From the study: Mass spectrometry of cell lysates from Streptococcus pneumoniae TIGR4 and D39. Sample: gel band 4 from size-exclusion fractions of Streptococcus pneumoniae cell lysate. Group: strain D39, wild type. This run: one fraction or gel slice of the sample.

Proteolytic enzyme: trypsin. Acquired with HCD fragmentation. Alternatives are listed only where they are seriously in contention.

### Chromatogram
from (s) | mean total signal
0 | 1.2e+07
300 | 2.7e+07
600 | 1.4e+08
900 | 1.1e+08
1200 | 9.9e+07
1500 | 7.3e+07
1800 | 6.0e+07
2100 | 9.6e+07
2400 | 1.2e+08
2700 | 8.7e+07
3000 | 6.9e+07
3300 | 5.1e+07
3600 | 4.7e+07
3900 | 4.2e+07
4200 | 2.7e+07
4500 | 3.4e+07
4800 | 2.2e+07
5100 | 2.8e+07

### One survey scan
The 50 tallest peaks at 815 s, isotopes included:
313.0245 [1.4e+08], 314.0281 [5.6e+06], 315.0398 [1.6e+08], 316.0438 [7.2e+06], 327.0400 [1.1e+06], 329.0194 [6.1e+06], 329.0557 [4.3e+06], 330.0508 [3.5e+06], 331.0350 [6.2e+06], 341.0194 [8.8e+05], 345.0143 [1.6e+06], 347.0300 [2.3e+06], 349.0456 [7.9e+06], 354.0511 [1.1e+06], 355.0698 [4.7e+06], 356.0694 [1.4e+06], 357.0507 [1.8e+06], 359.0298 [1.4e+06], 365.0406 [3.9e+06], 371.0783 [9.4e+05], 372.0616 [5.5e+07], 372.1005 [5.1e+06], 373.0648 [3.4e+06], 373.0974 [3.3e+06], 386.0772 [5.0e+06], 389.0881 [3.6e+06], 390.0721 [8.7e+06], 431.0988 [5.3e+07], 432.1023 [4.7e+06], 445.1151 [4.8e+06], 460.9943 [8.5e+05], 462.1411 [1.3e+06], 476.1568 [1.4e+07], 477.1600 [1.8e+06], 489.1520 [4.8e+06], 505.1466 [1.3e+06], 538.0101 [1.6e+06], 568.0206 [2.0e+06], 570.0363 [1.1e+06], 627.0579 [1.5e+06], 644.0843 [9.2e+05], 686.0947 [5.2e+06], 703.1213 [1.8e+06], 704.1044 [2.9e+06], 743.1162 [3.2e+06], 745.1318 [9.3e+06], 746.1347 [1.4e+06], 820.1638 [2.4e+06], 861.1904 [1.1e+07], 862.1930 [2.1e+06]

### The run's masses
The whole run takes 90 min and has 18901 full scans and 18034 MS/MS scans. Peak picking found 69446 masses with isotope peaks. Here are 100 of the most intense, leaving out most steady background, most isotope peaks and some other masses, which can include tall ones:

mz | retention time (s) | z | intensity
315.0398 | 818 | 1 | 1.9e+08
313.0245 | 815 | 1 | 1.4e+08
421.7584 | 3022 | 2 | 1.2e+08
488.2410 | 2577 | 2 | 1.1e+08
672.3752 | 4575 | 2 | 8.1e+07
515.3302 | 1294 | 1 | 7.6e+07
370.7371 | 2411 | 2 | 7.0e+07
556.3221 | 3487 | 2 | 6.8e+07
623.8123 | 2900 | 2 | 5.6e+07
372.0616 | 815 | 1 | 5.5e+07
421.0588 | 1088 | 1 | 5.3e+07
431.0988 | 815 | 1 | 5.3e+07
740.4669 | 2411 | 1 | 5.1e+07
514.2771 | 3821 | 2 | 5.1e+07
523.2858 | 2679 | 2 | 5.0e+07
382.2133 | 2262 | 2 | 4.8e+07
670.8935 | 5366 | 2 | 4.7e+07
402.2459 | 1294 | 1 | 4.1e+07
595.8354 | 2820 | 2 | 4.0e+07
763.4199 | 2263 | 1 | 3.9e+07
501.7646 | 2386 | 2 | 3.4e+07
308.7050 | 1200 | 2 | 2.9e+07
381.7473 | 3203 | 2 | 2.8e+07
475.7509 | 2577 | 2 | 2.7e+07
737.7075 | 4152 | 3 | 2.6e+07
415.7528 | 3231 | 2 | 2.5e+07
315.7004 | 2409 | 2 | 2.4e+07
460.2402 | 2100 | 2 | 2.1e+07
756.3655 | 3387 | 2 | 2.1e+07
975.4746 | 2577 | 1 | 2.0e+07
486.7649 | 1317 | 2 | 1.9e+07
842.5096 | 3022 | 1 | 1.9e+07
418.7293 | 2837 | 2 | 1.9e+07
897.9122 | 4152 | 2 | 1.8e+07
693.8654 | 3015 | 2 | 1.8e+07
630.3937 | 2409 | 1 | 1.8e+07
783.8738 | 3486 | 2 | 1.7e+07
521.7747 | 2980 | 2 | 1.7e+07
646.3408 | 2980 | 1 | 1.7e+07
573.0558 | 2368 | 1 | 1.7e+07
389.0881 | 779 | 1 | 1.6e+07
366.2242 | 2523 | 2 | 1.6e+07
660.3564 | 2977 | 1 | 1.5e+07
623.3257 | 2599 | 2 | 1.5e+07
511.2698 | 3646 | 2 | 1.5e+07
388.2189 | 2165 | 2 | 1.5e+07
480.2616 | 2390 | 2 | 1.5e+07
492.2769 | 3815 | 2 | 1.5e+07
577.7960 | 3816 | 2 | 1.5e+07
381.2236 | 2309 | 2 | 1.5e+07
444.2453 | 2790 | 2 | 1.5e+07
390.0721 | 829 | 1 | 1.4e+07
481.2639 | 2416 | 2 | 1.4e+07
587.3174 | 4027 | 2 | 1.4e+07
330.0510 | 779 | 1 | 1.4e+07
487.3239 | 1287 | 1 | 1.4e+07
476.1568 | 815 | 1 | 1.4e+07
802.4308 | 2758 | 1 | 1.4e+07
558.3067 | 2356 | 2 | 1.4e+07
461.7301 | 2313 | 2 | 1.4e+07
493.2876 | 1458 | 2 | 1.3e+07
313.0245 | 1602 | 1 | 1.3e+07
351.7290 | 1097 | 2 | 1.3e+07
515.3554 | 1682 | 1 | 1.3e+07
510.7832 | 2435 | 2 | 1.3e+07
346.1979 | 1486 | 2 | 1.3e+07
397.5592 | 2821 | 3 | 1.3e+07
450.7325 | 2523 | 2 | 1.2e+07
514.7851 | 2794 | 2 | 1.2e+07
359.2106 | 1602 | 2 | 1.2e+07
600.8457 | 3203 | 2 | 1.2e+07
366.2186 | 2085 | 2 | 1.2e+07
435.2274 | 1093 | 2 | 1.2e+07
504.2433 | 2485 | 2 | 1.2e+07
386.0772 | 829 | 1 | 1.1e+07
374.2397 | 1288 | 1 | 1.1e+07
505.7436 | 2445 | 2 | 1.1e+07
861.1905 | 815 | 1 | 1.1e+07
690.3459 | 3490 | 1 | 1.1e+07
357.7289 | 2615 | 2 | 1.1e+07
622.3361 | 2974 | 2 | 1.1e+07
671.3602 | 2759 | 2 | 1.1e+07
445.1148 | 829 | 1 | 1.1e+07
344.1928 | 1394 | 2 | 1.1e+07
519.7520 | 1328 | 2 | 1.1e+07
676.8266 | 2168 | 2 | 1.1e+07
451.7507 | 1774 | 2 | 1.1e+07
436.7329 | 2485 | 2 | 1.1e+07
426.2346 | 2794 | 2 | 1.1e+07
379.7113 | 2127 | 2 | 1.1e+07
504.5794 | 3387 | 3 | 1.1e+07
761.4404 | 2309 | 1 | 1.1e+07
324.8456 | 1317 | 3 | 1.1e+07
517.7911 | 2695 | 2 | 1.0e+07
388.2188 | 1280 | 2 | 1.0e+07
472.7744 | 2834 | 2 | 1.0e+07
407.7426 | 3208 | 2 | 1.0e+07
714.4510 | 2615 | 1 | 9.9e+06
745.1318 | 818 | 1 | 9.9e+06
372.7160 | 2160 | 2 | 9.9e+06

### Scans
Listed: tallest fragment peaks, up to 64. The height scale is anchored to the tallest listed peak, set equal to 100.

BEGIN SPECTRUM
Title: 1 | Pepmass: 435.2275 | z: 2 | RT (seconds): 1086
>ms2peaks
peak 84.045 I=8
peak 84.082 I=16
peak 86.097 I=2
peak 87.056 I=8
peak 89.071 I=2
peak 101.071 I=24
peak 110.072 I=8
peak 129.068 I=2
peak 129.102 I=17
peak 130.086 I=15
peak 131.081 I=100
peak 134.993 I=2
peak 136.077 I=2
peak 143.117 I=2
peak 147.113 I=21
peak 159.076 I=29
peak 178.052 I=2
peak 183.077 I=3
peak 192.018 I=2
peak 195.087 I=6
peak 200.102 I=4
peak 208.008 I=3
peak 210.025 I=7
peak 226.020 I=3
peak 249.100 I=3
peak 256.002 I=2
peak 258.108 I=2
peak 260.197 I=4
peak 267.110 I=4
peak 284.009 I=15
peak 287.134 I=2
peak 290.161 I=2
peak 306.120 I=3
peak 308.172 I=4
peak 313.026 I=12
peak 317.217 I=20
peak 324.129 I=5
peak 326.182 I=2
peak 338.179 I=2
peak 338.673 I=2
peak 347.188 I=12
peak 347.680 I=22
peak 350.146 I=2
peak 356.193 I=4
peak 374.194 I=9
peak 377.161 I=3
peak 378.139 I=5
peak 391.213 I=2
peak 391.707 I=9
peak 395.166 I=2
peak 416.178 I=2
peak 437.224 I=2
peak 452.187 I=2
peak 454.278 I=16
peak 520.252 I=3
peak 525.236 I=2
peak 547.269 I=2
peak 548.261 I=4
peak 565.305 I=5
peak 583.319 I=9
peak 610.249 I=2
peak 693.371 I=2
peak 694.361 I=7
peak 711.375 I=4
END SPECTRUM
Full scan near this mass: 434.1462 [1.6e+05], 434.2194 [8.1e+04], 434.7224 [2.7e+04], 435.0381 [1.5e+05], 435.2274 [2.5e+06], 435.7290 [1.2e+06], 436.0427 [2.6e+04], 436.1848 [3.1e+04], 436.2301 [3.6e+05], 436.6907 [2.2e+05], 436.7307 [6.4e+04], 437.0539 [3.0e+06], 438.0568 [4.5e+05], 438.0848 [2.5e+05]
Top candidate: SAQEHGLK
Conf.: secure, 99%
Protein: Small ribosomal subunit protein uS11 (rpsK, Q04ML2)
Assigned peaks:
131.081: a2
159.076: b2
101.071: Q immonium
347.680: y6-NH3(2+)
147.113: y1
317.217: y3
129.102: y1-H2O
84.082: K-NH3 immonium
454.278: y4
130.086: y1-NH3
347.188: y6-H2O(2+)
391.707: y7(2+)
583.319: y5
110.072: H immonium
84.045: E-H2O immonium
694.361: y6-NH3
195.087: int(HG)
565.305: y5-H2O
324.129: int(EHG)
200.102: int(AQ)
356.193: y6(2+)
308.172: int(HGL)
711.375: y6
267.110: int(EH)
260.197: y2
249.100: int(EH-H2O)
306.120: int(EHG-H2O)
693.371: y6-H2O
258.108: int(QE)
452.187: int(QEHG)
86.097: L/I immonium
395.166: int(QEH)
610.249: b6
287.134: b3
416.178: b4

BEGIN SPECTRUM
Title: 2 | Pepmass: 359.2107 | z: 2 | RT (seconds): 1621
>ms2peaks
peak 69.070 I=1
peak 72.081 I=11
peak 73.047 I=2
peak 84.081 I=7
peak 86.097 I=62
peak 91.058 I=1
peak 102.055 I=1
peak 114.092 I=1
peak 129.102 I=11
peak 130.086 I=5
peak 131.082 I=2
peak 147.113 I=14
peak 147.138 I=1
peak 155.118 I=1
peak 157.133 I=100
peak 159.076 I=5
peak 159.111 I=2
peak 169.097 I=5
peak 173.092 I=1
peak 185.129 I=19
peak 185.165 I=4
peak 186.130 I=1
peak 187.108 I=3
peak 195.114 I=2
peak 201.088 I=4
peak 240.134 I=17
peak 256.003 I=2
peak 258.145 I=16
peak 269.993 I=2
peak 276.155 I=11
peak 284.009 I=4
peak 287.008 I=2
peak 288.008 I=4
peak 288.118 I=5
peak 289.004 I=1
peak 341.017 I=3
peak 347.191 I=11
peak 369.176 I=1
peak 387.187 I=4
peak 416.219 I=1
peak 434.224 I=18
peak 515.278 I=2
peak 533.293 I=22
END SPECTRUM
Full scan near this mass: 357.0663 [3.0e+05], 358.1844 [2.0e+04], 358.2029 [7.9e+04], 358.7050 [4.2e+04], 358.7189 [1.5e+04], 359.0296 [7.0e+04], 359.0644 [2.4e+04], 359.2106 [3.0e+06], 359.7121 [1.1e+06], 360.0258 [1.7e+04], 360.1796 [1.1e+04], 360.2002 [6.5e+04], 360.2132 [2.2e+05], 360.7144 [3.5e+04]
Top candidate: AIVSAEK
Conf.: secure, 98%
Protein: Fructose-bisphosphate aldolase (fba, P0A4S1)
Assigned peaks:
157.133: a2
86.097: L/I immonium
533.293: y5
185.129: b2
434.224: y4
258.145: y2-H2O
147.113: y1
347.191: y3
129.102: y1-H2O
72.081: V immonium
276.155: y2
84.081: K-NH3 immonium
130.086: y1-NH3
169.097: int(VS-H2O)
288.118: int(SAE)
159.076: int(SA)
201.088: int(AE)
387.187: int(VSAE)
187.108: int(VS)
515.278: y5-H2O
159.111: int(VS-CO)
131.082: int(SA-CO)
173.092: int(AE-CO)
102.055: E immonium

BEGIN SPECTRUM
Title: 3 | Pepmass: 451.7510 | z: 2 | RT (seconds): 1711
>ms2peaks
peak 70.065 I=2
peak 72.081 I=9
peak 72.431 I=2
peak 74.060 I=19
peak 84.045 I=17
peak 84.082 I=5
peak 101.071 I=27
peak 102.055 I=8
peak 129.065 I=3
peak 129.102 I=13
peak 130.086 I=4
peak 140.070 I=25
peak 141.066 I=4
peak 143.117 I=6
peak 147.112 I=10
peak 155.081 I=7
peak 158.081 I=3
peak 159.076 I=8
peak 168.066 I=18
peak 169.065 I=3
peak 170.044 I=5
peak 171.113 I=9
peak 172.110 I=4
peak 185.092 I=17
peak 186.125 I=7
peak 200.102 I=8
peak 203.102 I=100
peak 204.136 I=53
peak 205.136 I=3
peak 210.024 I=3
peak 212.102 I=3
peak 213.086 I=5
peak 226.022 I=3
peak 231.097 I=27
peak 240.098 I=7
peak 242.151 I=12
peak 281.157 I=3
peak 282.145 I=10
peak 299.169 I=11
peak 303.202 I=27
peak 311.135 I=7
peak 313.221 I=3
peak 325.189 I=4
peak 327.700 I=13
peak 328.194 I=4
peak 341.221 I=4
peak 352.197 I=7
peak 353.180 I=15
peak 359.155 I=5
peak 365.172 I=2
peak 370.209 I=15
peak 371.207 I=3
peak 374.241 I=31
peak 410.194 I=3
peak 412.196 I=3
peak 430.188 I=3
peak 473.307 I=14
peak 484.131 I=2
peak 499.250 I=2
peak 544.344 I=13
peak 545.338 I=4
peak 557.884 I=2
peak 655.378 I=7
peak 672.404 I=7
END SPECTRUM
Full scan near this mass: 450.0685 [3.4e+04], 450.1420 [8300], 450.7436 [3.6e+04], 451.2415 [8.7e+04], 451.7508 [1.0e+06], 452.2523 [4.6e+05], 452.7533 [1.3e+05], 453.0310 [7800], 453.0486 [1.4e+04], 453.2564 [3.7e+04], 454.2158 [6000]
Top candidate: TEQAVAVGK
Conf.: secure, 99%
Protein: Large ribosomal subunit protein uL18 (rplR, Q04MM0)
Assigned peaks:
203.102: a2
204.136: y2
374.241: y4
101.071: Q immonium
231.097: b2
303.202: y3
74.060: a1
84.045: E-H2O immonium
370.209: int(QAVA)
473.307: y5
544.344: y6
129.102: y1-H2O
242.151: int(AVA)
299.169: int(QAV)
147.112: y1
72.081: V immonium
171.113: int(AV)
102.055: E immonium
200.102: int(QA)
186.125: y2-H2O
655.378: y7-NH3
672.404: y7
143.117: int(AV-CO)
84.082: K-NH3 immonium
213.086: b2-H2O
359.155: b3
328.194: y7-NH3(2+)
172.110: int(QA-CO)
130.086: y1-NH3
430.188: b4

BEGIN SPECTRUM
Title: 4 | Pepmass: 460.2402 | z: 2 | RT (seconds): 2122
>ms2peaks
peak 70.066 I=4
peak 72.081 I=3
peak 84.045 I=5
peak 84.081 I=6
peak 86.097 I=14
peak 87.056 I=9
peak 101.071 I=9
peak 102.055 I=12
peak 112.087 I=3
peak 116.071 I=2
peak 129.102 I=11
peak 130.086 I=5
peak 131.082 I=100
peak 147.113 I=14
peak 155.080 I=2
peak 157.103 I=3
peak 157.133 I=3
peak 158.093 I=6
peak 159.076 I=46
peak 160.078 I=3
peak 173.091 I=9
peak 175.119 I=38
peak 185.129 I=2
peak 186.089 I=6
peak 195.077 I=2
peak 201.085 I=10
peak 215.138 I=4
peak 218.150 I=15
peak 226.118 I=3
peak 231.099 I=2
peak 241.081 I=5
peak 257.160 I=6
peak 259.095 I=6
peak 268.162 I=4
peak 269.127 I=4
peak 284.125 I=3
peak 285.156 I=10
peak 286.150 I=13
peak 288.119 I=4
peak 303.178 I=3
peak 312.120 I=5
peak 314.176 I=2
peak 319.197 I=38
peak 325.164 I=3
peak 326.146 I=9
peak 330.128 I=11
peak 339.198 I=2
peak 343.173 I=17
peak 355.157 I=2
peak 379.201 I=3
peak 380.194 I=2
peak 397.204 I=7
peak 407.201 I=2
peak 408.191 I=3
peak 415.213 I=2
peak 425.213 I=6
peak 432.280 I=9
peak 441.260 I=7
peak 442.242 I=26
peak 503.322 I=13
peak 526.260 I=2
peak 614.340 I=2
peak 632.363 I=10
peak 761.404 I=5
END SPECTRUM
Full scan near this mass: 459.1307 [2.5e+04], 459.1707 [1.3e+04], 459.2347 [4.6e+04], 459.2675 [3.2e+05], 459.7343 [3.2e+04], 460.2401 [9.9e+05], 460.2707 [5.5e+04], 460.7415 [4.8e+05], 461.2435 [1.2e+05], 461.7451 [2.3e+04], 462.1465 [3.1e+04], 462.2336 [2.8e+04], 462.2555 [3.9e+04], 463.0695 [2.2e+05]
Top candidate: SAEEAITAK
Conf.: secure, 99%
Protein: Large ribosomal subunit protein uL15 (rplO, Q04ML7)
Assigned peaks:
131.082: a2
159.076: b2
319.197: y3
218.150: y2
86.097: L/I immonium
147.113: y1
503.322: y5
102.055: E immonium
330.128: int(AEE)
129.102: y1-H2O
632.363: y6
201.085: int(AE)
432.280: y4
173.091: int(TA)
259.095: int(EE)
84.081: K-NH3 immonium
312.120: int(AEE-H2O)
130.086: y1-NH3
241.081: int(EE-H2O)
761.404: y7
84.045: E-H2O immonium
288.119: b3
215.138: int(IT)
157.133: int(AI-CO)
160.078: b2+i
185.129: int(AI)
231.099: int(EE-CO)
155.080: int(TA-H2O)

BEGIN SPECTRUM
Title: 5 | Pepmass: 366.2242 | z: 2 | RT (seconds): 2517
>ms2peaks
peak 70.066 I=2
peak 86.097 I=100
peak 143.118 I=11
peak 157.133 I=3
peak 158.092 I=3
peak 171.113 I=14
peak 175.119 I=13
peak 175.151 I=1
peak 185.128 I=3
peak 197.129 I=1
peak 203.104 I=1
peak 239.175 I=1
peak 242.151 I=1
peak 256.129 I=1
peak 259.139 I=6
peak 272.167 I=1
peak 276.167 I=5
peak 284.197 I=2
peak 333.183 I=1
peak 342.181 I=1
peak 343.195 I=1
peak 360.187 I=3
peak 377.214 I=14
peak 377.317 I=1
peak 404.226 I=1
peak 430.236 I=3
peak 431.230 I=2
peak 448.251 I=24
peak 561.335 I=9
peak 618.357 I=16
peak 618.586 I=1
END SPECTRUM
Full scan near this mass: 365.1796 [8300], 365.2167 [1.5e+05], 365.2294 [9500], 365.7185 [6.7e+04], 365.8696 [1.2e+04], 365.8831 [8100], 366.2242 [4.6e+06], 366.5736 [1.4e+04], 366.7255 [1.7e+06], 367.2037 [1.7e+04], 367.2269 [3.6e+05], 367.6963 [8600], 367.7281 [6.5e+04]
Top candidate: LGLATTR
Conf.: secure, 99%
Protein: Small ribosomal subunit protein uS4 (rpsD, Q04MZ3)
Assigned peaks:
86.097: L/I immonium
448.251: y4
618.357: y6
377.214: y3
171.113: b2
175.119: y1
143.118: a2
561.335: y5
259.139: y2-NH3
276.167: y2
157.133: int(LA-CO)
430.236: y4-H2O
158.092: y1-NH3
360.187: y3-NH3
185.128: int(LA)
431.230: y4-NH3
284.197: b3
242.151: int(GLA)
203.104: int(TT)
272.167: y5-H2O(2+)
343.195: int(GLAT)

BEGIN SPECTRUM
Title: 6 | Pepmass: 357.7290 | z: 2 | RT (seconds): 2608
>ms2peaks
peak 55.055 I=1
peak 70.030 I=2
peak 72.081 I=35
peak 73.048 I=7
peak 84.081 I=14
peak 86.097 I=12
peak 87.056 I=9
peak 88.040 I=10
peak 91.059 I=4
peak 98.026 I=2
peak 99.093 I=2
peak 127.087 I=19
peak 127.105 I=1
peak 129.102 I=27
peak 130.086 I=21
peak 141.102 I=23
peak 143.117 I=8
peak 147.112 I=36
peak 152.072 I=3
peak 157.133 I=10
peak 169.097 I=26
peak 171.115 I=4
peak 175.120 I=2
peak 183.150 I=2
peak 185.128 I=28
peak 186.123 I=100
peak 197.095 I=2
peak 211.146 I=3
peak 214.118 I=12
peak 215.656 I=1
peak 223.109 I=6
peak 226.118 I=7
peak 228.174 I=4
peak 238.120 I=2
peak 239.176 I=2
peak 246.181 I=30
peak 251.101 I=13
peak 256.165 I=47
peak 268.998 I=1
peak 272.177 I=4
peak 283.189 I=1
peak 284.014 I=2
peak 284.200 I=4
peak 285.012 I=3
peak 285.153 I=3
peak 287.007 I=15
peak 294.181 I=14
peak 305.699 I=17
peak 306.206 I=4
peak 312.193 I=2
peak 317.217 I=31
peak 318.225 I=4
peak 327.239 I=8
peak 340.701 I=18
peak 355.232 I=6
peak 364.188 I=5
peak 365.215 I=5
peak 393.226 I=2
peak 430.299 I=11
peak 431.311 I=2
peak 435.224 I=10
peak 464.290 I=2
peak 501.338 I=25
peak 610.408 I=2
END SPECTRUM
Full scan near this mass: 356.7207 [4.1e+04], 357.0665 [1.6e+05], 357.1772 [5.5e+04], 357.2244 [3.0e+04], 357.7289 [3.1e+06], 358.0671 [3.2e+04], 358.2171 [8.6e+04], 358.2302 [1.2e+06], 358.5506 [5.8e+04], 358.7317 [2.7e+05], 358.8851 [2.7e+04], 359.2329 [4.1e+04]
Top candidate: NVALAVK
Conf.: probable, 90%
Protein: Large ribosomal subunit protein uL10 (rplJ, Q04JZ3)
Assigned peaks:
186.123: a2
256.165: int(ALA)
147.112: y1
72.081: V immonium
317.217: y3
246.181: y2
185.128: int(AL)
129.102: y1-H2O
501.338: y5
130.086: y1-NH3
84.081: K-NH3 immonium
86.097: L/I immonium
214.118: b2
430.299: y4
157.133: int(AL-CO)
87.056: a1
355.232: int(VALA)
285.153: b3
215.656: y4(2+)

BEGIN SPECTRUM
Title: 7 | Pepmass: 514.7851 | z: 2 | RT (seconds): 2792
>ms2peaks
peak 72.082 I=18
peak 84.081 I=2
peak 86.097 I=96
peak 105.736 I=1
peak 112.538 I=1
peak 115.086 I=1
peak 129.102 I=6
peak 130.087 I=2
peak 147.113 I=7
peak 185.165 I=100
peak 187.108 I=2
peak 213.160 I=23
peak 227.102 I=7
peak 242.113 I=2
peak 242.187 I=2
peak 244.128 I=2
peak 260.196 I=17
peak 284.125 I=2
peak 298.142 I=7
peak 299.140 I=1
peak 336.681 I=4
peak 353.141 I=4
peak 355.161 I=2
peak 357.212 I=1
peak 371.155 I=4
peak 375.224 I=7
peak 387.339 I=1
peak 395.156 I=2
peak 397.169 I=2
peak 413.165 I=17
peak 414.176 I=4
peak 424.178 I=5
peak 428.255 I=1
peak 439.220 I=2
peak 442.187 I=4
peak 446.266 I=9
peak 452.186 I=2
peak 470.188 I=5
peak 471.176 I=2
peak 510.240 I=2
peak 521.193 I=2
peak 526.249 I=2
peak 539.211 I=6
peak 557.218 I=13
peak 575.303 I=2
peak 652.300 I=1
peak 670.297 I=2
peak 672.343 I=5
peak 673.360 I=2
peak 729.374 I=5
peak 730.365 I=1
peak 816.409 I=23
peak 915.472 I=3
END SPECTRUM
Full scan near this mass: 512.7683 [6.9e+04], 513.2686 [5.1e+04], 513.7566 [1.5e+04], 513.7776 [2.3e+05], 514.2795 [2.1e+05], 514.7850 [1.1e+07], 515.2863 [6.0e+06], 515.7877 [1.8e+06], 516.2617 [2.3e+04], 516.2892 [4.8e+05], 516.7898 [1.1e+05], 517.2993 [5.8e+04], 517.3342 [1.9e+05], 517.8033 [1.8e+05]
Top candidate: IVSGPEADIK
Conf.: secure, 99%
Protein: Large ribosomal subunit protein uL2 (rplB, Q04MN3)
Assigned peaks:
185.165: a2
86.097: L/I immonium
213.160: b2
816.409: y8
72.082: V immonium
413.165: int(PEAD)
260.196: y2
375.224: y3
147.113: y1
227.102: int(PE)
298.142: int(PEA)
129.102: y1-H2O
729.374: y7
336.681: y6(2+)
371.155: int(SGPE)
915.472: y9
130.087: y1-NH3
84.081: K-NH3 immonium
242.113: int(SGP)
284.125: int(GPE)
187.108: int(VS)
242.187: y2-H2O
575.303: y5
526.249: int(PEADI)
244.128: int(VSG)
355.161: int(GPEA)
357.212: b4

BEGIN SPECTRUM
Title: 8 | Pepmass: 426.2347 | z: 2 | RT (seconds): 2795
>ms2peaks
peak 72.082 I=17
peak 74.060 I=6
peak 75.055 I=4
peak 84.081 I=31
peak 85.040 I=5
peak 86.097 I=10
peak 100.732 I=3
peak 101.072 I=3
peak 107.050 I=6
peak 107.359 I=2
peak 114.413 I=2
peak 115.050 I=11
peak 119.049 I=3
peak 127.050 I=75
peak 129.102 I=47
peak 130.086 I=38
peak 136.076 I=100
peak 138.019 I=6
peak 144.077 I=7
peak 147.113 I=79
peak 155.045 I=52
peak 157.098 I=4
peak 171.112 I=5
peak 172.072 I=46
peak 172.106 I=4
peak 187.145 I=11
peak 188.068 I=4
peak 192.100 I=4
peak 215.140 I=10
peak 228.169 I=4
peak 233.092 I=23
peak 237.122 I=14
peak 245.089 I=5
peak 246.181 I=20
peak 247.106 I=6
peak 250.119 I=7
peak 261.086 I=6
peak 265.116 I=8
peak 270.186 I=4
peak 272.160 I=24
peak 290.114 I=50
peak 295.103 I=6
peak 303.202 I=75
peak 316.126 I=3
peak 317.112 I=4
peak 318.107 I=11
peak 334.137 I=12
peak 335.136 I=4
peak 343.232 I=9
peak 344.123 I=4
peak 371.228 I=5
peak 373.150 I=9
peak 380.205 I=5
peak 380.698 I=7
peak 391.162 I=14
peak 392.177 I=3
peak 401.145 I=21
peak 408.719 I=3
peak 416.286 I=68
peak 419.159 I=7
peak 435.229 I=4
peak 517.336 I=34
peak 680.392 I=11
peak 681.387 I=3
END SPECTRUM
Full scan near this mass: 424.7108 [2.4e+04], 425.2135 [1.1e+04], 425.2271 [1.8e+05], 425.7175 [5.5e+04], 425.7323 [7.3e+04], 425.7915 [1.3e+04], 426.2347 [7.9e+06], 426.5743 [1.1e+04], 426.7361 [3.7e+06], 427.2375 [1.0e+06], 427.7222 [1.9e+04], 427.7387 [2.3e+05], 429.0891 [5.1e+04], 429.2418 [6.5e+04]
Top candidate: GNYTLGVK
Conf.: secure, 99%
Protein: Large ribosomal subunit protein uL5 (rplE, Q04MM4)
Assigned peaks:
136.076: Y immonium
147.113: y1
303.202: y3
416.286: y4
155.045: b2-NH3
129.102: y1-H2O
172.072: b2
130.086: y1-NH3
517.336: y5
84.081: K-NH3 immonium
272.160: int(TLG)
246.181: y2
72.082: V immonium
237.122: int(YT-CO)
187.145: int(TL-CO)
680.392: y6
318.107: b3-NH3
215.140: int(TL)
86.097: L/I immonium
265.116: int(YT)
144.077: a2
419.159: b4-NH3
247.106: int(YT-H2O)
74.060: T immonium
371.228: int(TLGV)
171.112: int(LG)
335.136: b3
228.169: y2-H2O
157.098: int(GV)

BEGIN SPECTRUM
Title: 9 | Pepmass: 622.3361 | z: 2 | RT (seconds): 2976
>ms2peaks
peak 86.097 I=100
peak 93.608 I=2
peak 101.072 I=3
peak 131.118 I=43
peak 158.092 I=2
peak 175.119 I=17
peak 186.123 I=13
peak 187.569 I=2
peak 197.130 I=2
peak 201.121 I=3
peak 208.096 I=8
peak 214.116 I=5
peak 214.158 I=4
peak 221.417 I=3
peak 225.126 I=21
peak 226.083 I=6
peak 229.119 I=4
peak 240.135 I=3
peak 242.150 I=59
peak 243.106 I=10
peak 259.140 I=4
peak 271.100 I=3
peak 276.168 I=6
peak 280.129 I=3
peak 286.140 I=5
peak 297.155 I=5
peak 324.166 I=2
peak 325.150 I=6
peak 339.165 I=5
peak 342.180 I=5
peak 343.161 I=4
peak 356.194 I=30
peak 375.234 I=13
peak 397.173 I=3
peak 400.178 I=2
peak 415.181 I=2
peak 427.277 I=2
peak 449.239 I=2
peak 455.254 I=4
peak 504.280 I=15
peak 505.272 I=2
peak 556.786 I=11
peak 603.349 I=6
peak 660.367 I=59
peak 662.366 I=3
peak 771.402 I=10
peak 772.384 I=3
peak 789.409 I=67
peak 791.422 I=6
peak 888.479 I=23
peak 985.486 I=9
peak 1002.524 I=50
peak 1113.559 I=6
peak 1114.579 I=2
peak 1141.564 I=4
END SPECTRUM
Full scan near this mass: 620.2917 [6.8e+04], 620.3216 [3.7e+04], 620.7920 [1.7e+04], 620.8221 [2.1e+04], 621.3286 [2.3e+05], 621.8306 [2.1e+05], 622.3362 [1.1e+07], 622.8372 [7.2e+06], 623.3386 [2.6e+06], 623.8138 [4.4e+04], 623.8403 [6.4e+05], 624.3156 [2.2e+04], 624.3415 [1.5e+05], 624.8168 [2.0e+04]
Top candidate: IQNVEGVEVTR
Conf.: secure, 99%
Protein: Glyceraldehyde-3-phosphate dehydrogenase (gap, A0A0H2ZNS0)
Assigned peaks:
86.097: L/I immonium
789.409: y7
242.150: b2
660.367: y6
1002.524: y9
356.194: b3
888.479: y8
225.126: b2-NH3
175.119: y1
504.280: y4
375.234: y3
556.786: y10-H2O(2+)
771.402: y7-H2O
985.486: y9-NH3
1113.559: y10-NH3
276.168: y2
325.150: int(NVE-H2O)
603.349: y5
286.140: int(VEG)
339.165: b3-NH3
342.180: int(QNV)
214.158: a2
229.119: int(VE)
259.140: y2-NH3
455.254: b4
343.161: int(NVE)
101.072: Q immonium
772.384: y7-NH3
201.121: int(VT)
415.181: int(EGVE)
158.092: y1-NH3

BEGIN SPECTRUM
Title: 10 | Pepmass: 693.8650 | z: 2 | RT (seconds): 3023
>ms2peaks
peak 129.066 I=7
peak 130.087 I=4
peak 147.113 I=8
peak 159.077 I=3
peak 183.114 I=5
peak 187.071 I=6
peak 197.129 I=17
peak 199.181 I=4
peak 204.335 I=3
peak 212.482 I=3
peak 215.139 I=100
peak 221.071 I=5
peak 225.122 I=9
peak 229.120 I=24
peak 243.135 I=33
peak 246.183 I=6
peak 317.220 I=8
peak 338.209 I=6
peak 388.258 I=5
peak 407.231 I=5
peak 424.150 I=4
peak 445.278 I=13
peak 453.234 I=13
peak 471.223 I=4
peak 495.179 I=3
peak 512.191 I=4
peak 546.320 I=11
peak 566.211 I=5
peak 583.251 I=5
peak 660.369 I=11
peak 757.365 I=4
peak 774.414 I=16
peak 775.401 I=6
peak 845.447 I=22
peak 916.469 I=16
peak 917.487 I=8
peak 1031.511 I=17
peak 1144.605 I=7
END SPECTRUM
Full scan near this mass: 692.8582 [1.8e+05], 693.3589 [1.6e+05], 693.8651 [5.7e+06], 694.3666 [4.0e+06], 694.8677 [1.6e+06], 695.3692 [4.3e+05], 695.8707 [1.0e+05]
Top candidate: EILDAANNTGAAVK
Conf.: secure, 99%
Protein: Small ribosomal subunit protein uS7 (rpsG, Q04MH8)
Assigned peaks:
215.139: a2
243.135: b2
229.120: int(LD)
845.447: y9
1031.511: y11
916.469: y10
774.414: y8
445.278: y5
453.234: b4-H2O
546.320: y6
660.369: y7
225.122: b2-H2O
147.113: y1
317.220: y3
129.066: int(GA)
1144.605: y12
246.183: y2
338.209: b3-H2O
187.071: int(DA)
388.258: y4
130.087: y1-NH3
159.077: int(TG)

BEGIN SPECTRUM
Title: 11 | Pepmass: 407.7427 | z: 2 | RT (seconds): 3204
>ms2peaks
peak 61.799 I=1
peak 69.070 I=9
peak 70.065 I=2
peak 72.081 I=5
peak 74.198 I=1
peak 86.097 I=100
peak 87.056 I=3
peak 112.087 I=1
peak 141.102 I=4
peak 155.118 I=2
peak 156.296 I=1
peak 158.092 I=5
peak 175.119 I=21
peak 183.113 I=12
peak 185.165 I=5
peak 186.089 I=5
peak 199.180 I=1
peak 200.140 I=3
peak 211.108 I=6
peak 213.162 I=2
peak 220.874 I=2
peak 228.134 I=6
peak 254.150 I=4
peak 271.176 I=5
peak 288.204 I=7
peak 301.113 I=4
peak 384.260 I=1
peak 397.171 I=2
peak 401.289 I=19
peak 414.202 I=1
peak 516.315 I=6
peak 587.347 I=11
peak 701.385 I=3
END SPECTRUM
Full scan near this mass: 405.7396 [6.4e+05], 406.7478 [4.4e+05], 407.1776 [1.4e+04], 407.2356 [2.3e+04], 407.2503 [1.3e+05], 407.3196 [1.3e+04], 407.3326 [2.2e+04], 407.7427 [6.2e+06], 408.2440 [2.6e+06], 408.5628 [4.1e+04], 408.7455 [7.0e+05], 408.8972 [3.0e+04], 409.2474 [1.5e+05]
Top candidate: INADILR
Conf.: secure, 99%
Protein: Small ribosomal subunit protein bS6 (rpsF, Q04JK8)
Assigned peaks:
86.097: L/I immonium
175.119: y1
401.289: y3
587.347: y5
288.204: y2
228.134: b2
211.108: b2-NH3
516.315: y4
186.089: int(NA)
271.176: a3
158.092: y1-NH3
301.113: int(NAD)
701.385: y6
200.140: a2
87.056: N immonium
397.171: b4-NH3
414.202: b4
384.260: y3-NH3
112.087: R-NH3 immonium

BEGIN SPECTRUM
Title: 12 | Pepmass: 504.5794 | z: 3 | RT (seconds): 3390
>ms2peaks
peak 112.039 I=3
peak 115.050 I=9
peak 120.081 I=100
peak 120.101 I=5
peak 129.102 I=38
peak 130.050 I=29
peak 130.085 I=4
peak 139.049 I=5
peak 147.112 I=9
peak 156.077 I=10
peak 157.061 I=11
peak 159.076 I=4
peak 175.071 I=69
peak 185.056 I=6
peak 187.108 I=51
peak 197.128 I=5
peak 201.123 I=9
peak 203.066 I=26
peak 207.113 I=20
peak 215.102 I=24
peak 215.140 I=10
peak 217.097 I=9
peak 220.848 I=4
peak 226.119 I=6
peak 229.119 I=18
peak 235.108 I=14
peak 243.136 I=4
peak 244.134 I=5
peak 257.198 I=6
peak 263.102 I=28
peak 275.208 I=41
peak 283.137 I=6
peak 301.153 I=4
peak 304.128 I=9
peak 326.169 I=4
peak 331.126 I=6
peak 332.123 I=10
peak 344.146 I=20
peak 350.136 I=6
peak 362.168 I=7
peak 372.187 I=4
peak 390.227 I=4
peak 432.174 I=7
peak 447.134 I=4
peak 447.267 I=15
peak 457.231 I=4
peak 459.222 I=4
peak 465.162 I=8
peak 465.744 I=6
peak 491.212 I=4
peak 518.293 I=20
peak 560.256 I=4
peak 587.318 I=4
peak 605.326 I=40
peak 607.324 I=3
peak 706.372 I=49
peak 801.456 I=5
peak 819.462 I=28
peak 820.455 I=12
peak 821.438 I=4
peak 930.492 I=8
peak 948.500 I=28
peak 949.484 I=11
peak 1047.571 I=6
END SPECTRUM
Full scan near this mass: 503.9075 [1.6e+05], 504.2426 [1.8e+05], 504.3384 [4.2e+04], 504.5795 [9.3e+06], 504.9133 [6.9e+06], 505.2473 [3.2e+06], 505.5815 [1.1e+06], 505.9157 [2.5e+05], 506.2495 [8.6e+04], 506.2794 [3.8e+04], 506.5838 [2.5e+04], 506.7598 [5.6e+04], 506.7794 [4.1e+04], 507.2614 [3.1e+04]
Top candidate: DSFDVELTSAGDKK
Conf.: secure, 99%
Protein: Large ribosomal subunit protein bL12 (rplL, Q04JZ4)
Assigned peaks:
120.081: F immonium
175.071: a2
187.108: y3-NH3(2+)
706.372: y7
275.208: y2
605.326: y6
129.102: y1-H2O
948.500: y9
263.102: int(FD)
819.462: y8
203.066: b2
215.102: int(DV)
344.146: int(DVE)
207.113: int(SF-CO)
518.293: y5
229.119: int(VE)
235.108: int(SF)
215.140: int(LT)
332.123: b3-H2O
217.097: int(SF-H2O)
147.112: y1
201.123: int(VE-CO)
465.162: b4
930.492: y9-H2O
465.744: y9-H2O(2+)
185.056: b2-H2O
350.136: b3
331.126: int(SAGD)
1047.571: y10
257.198: y2-H2O
197.128: int(LT-H2O)
801.456: y8-H2O
130.085: y1-NH3
457.231: int(DVEL)
491.212: int(FDVE)
587.318: y6-H2O
243.136: int(EL)
159.076: int(SA)
372.187: int(AGDK)
301.153: int(GDK)

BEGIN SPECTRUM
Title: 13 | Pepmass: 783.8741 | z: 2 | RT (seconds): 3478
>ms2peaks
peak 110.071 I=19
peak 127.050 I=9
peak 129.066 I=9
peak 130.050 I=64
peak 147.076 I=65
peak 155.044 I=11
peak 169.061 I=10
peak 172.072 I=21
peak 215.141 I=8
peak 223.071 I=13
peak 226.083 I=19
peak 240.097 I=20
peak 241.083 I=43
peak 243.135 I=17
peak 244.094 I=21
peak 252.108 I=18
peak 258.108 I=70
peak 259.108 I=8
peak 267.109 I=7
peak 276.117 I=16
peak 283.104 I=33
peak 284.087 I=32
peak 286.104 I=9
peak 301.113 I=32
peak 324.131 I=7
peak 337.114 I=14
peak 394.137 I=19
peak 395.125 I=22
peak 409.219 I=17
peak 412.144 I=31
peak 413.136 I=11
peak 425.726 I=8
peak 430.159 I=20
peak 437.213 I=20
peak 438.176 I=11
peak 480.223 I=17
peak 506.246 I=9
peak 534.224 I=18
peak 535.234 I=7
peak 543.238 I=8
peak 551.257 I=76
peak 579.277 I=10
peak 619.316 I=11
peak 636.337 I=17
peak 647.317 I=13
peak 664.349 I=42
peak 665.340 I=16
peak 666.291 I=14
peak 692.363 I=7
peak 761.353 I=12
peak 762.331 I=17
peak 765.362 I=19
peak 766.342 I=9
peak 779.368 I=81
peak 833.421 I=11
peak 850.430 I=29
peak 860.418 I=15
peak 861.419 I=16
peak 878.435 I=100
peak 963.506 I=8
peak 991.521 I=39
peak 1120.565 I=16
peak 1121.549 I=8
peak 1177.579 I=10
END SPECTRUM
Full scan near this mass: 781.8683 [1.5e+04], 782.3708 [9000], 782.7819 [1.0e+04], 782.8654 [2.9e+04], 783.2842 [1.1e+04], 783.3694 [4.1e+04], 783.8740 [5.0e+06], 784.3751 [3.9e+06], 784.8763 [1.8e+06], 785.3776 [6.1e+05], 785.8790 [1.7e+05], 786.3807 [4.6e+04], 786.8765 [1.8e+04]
Top candidate: LGEHNIDVLEGNEQ
Conf.: secure, 99%
Protein: Trypsin (P00761, Sus scrofa), a common contaminant
Assigned peaks:
878.435: b8
779.368: b7
551.257: b5
258.108: y2-H2O
147.076: y1
130.050: y1-NH3
991.521: b9
283.104: int(EGN-H2O)
301.113: int(EGN)
244.094: int(NE)
172.072: int(GN)
430.159: y4-NH3
437.213: b4
110.071: H immonium
226.083: int(NE-H2O)
534.224: b5-NH3
252.108: int(HN)
243.135: int(LE)
480.223: int(HNID)
409.219: a4
1120.565: b10
861.419: b8-H2O+i
276.117: y2
860.418: b8-H2O
647.317: b6-NH3
761.353: b7-H2O
438.176: int(GEHN)
1177.579: b11
129.066: y1-H2O
267.109: int(EH)
324.131: int(GEH)

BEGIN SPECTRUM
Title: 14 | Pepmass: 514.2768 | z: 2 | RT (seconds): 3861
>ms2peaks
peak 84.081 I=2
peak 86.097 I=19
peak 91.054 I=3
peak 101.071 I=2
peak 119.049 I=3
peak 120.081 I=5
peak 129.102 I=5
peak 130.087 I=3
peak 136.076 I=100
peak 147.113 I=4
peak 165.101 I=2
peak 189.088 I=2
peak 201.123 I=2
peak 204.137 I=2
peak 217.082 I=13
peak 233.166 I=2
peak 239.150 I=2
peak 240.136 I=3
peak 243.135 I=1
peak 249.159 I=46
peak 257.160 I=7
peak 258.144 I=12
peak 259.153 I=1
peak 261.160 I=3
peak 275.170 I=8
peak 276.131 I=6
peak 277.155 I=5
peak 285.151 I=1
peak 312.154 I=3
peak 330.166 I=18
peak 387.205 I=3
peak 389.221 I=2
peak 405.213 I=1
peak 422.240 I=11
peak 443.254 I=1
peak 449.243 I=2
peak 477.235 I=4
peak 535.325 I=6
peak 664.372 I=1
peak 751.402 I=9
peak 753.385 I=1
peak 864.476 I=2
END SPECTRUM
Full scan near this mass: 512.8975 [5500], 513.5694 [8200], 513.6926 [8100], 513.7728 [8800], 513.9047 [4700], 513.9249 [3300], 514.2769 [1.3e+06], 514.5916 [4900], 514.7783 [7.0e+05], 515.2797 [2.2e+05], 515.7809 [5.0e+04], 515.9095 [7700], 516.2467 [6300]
Top candidate: YLSELFQK
Conf.: secure, 99%
Protein: Non-heme iron-containing ferritin (SPD_1402, A0A0H2ZMB7)
Assigned peaks:
136.076: Y immonium
249.159: a2
86.097: L/I immonium
330.166: int(LSE)
217.082: int(SE)
258.144: y2-NH3
422.240: y3
751.402: y6
275.170: y2
257.160: y2-H2O
535.325: y4
277.155: b2
120.081: F immonium
129.102: y1-H2O
477.235: int(SELF)
147.113: y1
312.154: int(LSE-H2O)
261.160: int(LF)
130.087: y1-NH3
84.081: K-NH3 immonium
233.166: int(LF-CO)
864.476: y7
101.071: Q immonium
389.221: int(LFQ)
201.123: int(LS)
189.088: int(SE-CO)
664.372: y5
243.135: int(EL)
405.213: y3-NH3
443.254: int(LSEL)
753.385: b6

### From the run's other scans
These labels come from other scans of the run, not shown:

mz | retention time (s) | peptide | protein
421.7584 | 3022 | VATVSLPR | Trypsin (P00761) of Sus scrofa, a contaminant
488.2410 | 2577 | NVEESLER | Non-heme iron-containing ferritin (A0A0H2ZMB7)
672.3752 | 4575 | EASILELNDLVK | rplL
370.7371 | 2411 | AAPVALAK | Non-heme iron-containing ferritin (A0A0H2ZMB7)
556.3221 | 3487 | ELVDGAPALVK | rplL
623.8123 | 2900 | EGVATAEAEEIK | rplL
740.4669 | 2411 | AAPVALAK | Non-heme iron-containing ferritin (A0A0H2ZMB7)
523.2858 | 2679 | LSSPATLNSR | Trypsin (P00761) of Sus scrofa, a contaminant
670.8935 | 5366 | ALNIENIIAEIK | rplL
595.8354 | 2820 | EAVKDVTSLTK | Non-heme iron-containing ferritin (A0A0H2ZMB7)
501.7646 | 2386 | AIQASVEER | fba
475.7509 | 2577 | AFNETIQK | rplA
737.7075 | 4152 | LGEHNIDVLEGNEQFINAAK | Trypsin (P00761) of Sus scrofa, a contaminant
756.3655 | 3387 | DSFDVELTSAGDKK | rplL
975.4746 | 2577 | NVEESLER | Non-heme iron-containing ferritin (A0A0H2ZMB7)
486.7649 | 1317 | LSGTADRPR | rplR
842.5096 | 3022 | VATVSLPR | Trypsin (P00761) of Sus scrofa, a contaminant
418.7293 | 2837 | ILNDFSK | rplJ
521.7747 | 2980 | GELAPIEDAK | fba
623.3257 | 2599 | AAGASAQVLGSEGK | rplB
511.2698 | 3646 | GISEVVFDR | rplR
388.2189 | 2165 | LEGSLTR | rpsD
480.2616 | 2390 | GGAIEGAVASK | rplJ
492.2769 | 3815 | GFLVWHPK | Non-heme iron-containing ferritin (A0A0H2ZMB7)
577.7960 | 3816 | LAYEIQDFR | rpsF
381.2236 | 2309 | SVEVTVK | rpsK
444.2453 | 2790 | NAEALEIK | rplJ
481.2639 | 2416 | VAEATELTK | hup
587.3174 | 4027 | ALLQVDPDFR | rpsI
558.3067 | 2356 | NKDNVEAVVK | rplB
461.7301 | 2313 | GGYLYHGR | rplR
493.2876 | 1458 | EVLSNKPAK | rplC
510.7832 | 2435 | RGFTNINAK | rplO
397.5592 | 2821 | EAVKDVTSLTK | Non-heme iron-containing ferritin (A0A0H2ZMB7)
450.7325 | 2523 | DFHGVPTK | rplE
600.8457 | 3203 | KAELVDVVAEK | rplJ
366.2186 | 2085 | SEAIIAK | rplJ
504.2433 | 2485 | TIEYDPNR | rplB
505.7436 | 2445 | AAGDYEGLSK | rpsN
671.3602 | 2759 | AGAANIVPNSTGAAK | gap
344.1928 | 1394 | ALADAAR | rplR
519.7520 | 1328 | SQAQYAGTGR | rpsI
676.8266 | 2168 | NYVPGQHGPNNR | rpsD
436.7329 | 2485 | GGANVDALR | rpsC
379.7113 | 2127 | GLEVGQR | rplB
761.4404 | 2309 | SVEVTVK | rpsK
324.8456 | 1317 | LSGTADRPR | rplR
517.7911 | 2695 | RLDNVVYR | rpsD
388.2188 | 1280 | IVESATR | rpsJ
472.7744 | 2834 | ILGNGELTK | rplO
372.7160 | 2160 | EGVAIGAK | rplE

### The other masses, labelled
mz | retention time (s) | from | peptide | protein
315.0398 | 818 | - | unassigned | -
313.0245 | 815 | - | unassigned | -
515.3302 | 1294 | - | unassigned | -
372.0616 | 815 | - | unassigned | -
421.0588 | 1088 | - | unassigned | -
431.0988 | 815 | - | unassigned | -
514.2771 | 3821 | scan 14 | YLSELFQK | Non-heme iron-containing ferritin (A0A0H2ZMB7)
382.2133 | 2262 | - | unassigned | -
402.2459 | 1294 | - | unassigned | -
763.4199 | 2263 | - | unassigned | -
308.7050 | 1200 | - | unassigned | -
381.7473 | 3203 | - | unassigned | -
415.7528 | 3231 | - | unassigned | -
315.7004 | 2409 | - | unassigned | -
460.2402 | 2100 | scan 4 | SAEEAITAK | rplO
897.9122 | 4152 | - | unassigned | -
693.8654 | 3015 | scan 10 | EILDAANNTGAAVK | rpsG
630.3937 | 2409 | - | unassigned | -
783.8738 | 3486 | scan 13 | LGEHNIDVLEGNEQ | Trypsin (P00761) of Sus scrofa, a contaminant
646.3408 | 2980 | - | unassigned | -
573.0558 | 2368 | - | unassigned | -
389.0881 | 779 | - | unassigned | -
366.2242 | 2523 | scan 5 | LGLATTR | rpsD
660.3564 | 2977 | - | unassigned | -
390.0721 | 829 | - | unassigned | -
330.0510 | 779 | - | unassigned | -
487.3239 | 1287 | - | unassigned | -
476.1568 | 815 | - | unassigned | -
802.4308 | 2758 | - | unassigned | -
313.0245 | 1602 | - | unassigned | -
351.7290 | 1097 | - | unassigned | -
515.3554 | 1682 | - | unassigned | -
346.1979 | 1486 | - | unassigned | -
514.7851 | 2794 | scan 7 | IVSGPEADIK | rplB
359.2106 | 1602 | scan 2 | AIVSAEK | fba
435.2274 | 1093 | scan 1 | SAQEHGLK | rpsK
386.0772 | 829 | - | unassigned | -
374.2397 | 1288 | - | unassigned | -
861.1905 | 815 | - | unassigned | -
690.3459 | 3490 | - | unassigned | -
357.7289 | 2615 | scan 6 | NVALAVK | rplJ
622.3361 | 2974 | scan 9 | IQNVEGVEVTR | gap
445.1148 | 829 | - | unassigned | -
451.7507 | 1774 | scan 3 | TEQAVAVGK | rplR
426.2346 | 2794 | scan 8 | GNYTLGVK | rplE
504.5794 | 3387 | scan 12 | DSFDVELTSAGDKK | rplL
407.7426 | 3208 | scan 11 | INADILR | rpsF
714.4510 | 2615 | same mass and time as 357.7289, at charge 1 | NVALAVK | rplJ
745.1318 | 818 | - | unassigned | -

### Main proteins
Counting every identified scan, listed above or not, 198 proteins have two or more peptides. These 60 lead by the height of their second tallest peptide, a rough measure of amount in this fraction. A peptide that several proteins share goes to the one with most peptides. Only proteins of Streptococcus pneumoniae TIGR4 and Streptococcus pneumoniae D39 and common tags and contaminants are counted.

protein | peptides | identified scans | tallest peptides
Non-heme iron-containing ferritin (SPD_1402, A0A0H2ZMB7) | 11 | 129 | 1.1e+08 7.0e+07 5.1e+07
Large ribosomal subunit protein bL12 (rplL, Q04JZ4) | 12 | 110 | 8.1e+07 6.8e+07 5.6e+07
Trypsin (P00761, Sus scrofa), a common contaminant | 20 | 101 | 1.2e+08 5.0e+07 2.6e+07
Fructose-bisphosphate aldolase (fba, P0A4S1) | 14 | 83 | 3.4e+07 1.7e+07 1.2e+07
Small ribosomal subunit protein uS4 (rpsD, Q04MZ3) | 22 | 113 | 1.6e+07 1.5e+07 1.1e+07
Large ribosomal subunit protein uL18 (rplR, Q04MM0) | 10 | 100 | 1.9e+07 1.5e+07 1.4e+07
Large ribosomal subunit protein uL10 (rplJ, Q04JZ3) | 16 | 76 | 1.9e+07 1.5e+07 1.5e+07
Large ribosomal subunit protein uL2 (rplB, Q04MN3) | 20 | 140 | 1.5e+07 1.4e+07 1.2e+07
Large ribosomal subunit protein uL15 (rplO, Q04ML7) | 9 | 75 | 2.1e+07 1.3e+07 1.0e+07
Small ribosomal subunit protein uS11 (rpsK, Q04ML2) | 7 | 52 | 1.5e+07 1.2e+07 8.4e+06
Large ribosomal subunit protein uL5 (rplE, Q04MM4) | 16 | 121 | 1.2e+07 1.1e+07 9.9e+06
Glyceraldehyde-3-phosphate dehydrogenase (gap, A0A0H2ZNS0) | 19 | 120 | 1.1e+07 1.1e+07 8.3e+06
Small ribosomal subunit protein uS9 (rpsI, Q04MF5) | 9 | 46 | 1.4e+07 1.1e+07 8.8e+06
Small ribosomal subunit protein bS6 (rpsF, Q04JK8) | 9 | 48 | 1.5e+07 1.0e+07 7.5e+06
Large ribosomal subunit protein uL1 (rplA, Q04LP6) | 11 | 80 | 2.7e+07 9.7e+06 7.5e+06
Small ribosomal subunit protein uS3 (rpsC, Q04MN0) | 13 | 82 | 1.1e+07 9.0e+06 4.8e+06
Small ribosomal subunit protein bS18 (rpsR, Q04JL0) | 12 | 75 | 9.5e+06 8.8e+06 4.6e+06
Small ribosomal subunit protein uS15 (rpsO, Q04JE2) | 8 | 38 | 9.3e+06 8.8e+06 6.8e+06
Small ribosomal subunit protein uS10 (rpsJ, Q04MN7) | 9 | 42 | 1.0e+07 7.8e+06 4.9e+06
Small ribosomal subunit protein uS13 (rpsM, Q04ML3) | 13 | 73 | 9.3e+06 7.2e+06 5.7e+06
Small ribosomal subunit protein uS14 (rpsN, Q04MM3) | 3 | 22 | 1.1e+07 6.8e+06 1.4e+06
Small ribosomal subunit protein uS7 (rpsG, Q04MH8) | 14 | 90 | 1.8e+07 6.6e+06 5.0e+06
Large ribosomal subunit protein uL3 (rplC, Q04MN6) | 11 | 83 | 1.3e+07 6.5e+06 3.2e+06
Small ribosomal subunit protein uS19 (rpsS, Q04MN2) | 7 | 35 | 7.7e+06 6.5e+06 2.1e+06
DNA-binding protein HU (hup, A0A0H2ZMW4) | 9 | 50 | 1.4e+07 6.0e+06 5.6e+06
PTS system mannose-specific EIIAB component (manL, A0A0H2ZLY8) | 18 | 109 | 8.9e+06 5.5e+06 4.2e+06
Large ribosomal subunit protein uL22 (rplV, Q04MN1) | 10 | 54 | 6.0e+06 5.2e+06 4.4e+06
2,3-bisphosphoglycerate-dependent phosphoglycerate mutase (gpmA, Q04JB4) | 15 | 62 | 6.7e+06 5.0e+06 3.4e+06
Large ribosomal subunit protein bL21 (rplU, Q04KI4) | 4 | 9 | 6.8e+06 4.9e+06 1.0e+06
Small ribosomal subunit protein uS5 (rpsE, Q04ML9) | 12 | 56 | 4.8e+06 4.5e+06 4.2e+06
Large ribosomal subunit protein uL4 (rplD, Q04MN5) | 7 | 28 | 5.4e+06 4.3e+06 4.2e+06
Stress response regulator gls24 homolog (SPD_1590, A0A0H2ZNN3) | 12 | 47 | 5.9e+06 3.4e+06 1.4e+06
Co-chaperonin GroES (groES, Q04IQ2) | 5 | 25 | 6.5e+06 3.3e+06 1.4e+06
Small ribosomal subunit protein uS2 (rpsB, Q04HW3) | 16 | 81 | 6.7e+06 3.1e+06 3.1e+06
Large ribosomal subunit protein bL20 (rplT, Q04KW7) | 4 | 27 | 4.9e+06 2.7e+06 2.6e+06
GMP reductase (guaC, Q04K71) | 13 | 41 | 3.5e+06 2.4e+06 2.4e+06
Large ribosomal subunit protein bL28 (rpmB, Q04M37) | 5 | 23 | 2.8e+06 2.2e+06 1.6e+06
Large ribosomal subunit protein bL31B (rpmE2, Q04K26) | 4 | 26 | 4.0e+06 2.1e+06 2.1e+06
Small ribosomal subunit protein uS12 (rpsL, Q04MH9) | 12 | 44 | 2.3e+06 2.0e+06 1.6e+06
Triosephosphate isomerase (tpiA, Q04JH4) | 8 | 25 | 4.9e+06 2.0e+06 2.0e+06
ATP-dependent Clp protease proteolytic subunit (clpP, Q04LF4) | 4 | 25 | 3.7e+06 2.0e+06 1.8e+06
Purine nucleoside phosphorylase (SPD_0726, A0A0H2ZMH6) | 9 | 22 | 2.7e+06 2.0e+06 1.6e+06
Small ribosomal subunit protein bS21 (rpsU, Q04JT6) | 4 | 15 | 2.9e+06 2.0e+06 1.1e+06
Glucose-1-phosphate thymidylyltransferase (cps2L, Q9ZIH6) | 14 | 57 | 3.3e+06 1.9e+06 1.9e+06
UTP--glucose-1-phosphate uridylyltransferase (cap4C, P58313) | 13 | 54 | 2.3e+06 1.9e+06 1.6e+06
Probable nitronate monooxygenase (fabK, A0A0H2ZNM6) | 13 | 40 | 2.0e+06 1.9e+06 1.5e+06
Trans-2-decenoyl-[acyl-carrier-protein] isomerase (fabM, Q8DR19) | 12 | 43 | 1.9e+06 1.8e+06 1.5e+06
Pyrrolidone-carboxylate peptidase (pcp, Q04L55) | 10 | 27 | 2.8e+06 1.8e+06 9.9e+05
PTS system, mannose/fructose/sorbose family protein, IID component (SPD_0262, A0A0H2ZQN6) | 11 | 40 | 1.8e+06 1.6e+06 1.6e+06
Keratin, type II cytoskeletal 1 (KRT1, P04264, Homo sapiens), a common contaminant | 20 | 51 | 2.0e+06 1.5e+06 1.3e+06
Elongation factor Tu (tuf, Q04N79) | 14 | 36 | 4.5e+06 1.5e+06 1.3e+06
Protein GrpE (grpE, Q97S73) | 6 | 37 | 2.4e+06 1.4e+06 7.0e+05
Large ribosomal subunit protein uL11 (rplK, Q04LP7) | 7 | 31 | 7.4e+06 1.4e+06 8.1e+05
3-hydroxyacyl-[acyl-carrier-protein] dehydratase FabZ (fabZ, Q04M51) | 7 | 25 | 8.7e+06 1.4e+06 9.1e+05
FeS assembly ATPase SufC (sufC, A0A0H2ZRV3) | 7 | 19 | 1.5e+06 1.3e+06 6.0e+05
ABC transporter, substrate-binding protein (SPD_0150, A0A0H2ZR50) | 9 | 24 | 2.7e+06 1.2e+06 1.1e+06
Glycosyl transferase, group 2 family protein (cps2F, A0A0H2ZPF7) | 9 | 21 | 1.2e+06 1.2e+06 8.5e+05
Superoxide dismutase [Mn] (sodA, P0A4J6) | 5 | 14 | 2.1e+06 1.2e+06 6.4e+05
Glycerol uptake facilitator protein, putative (SPD_1320, A0A0H2ZLY2) | 4 | 14 | 1.5e+06 1.2e+06 1.0e+06
ATP-dependent 6-phosphofructokinase (pfkA, Q04L24) | 11 | 48 | 1.3e+06 1.1e+06 1.0e+06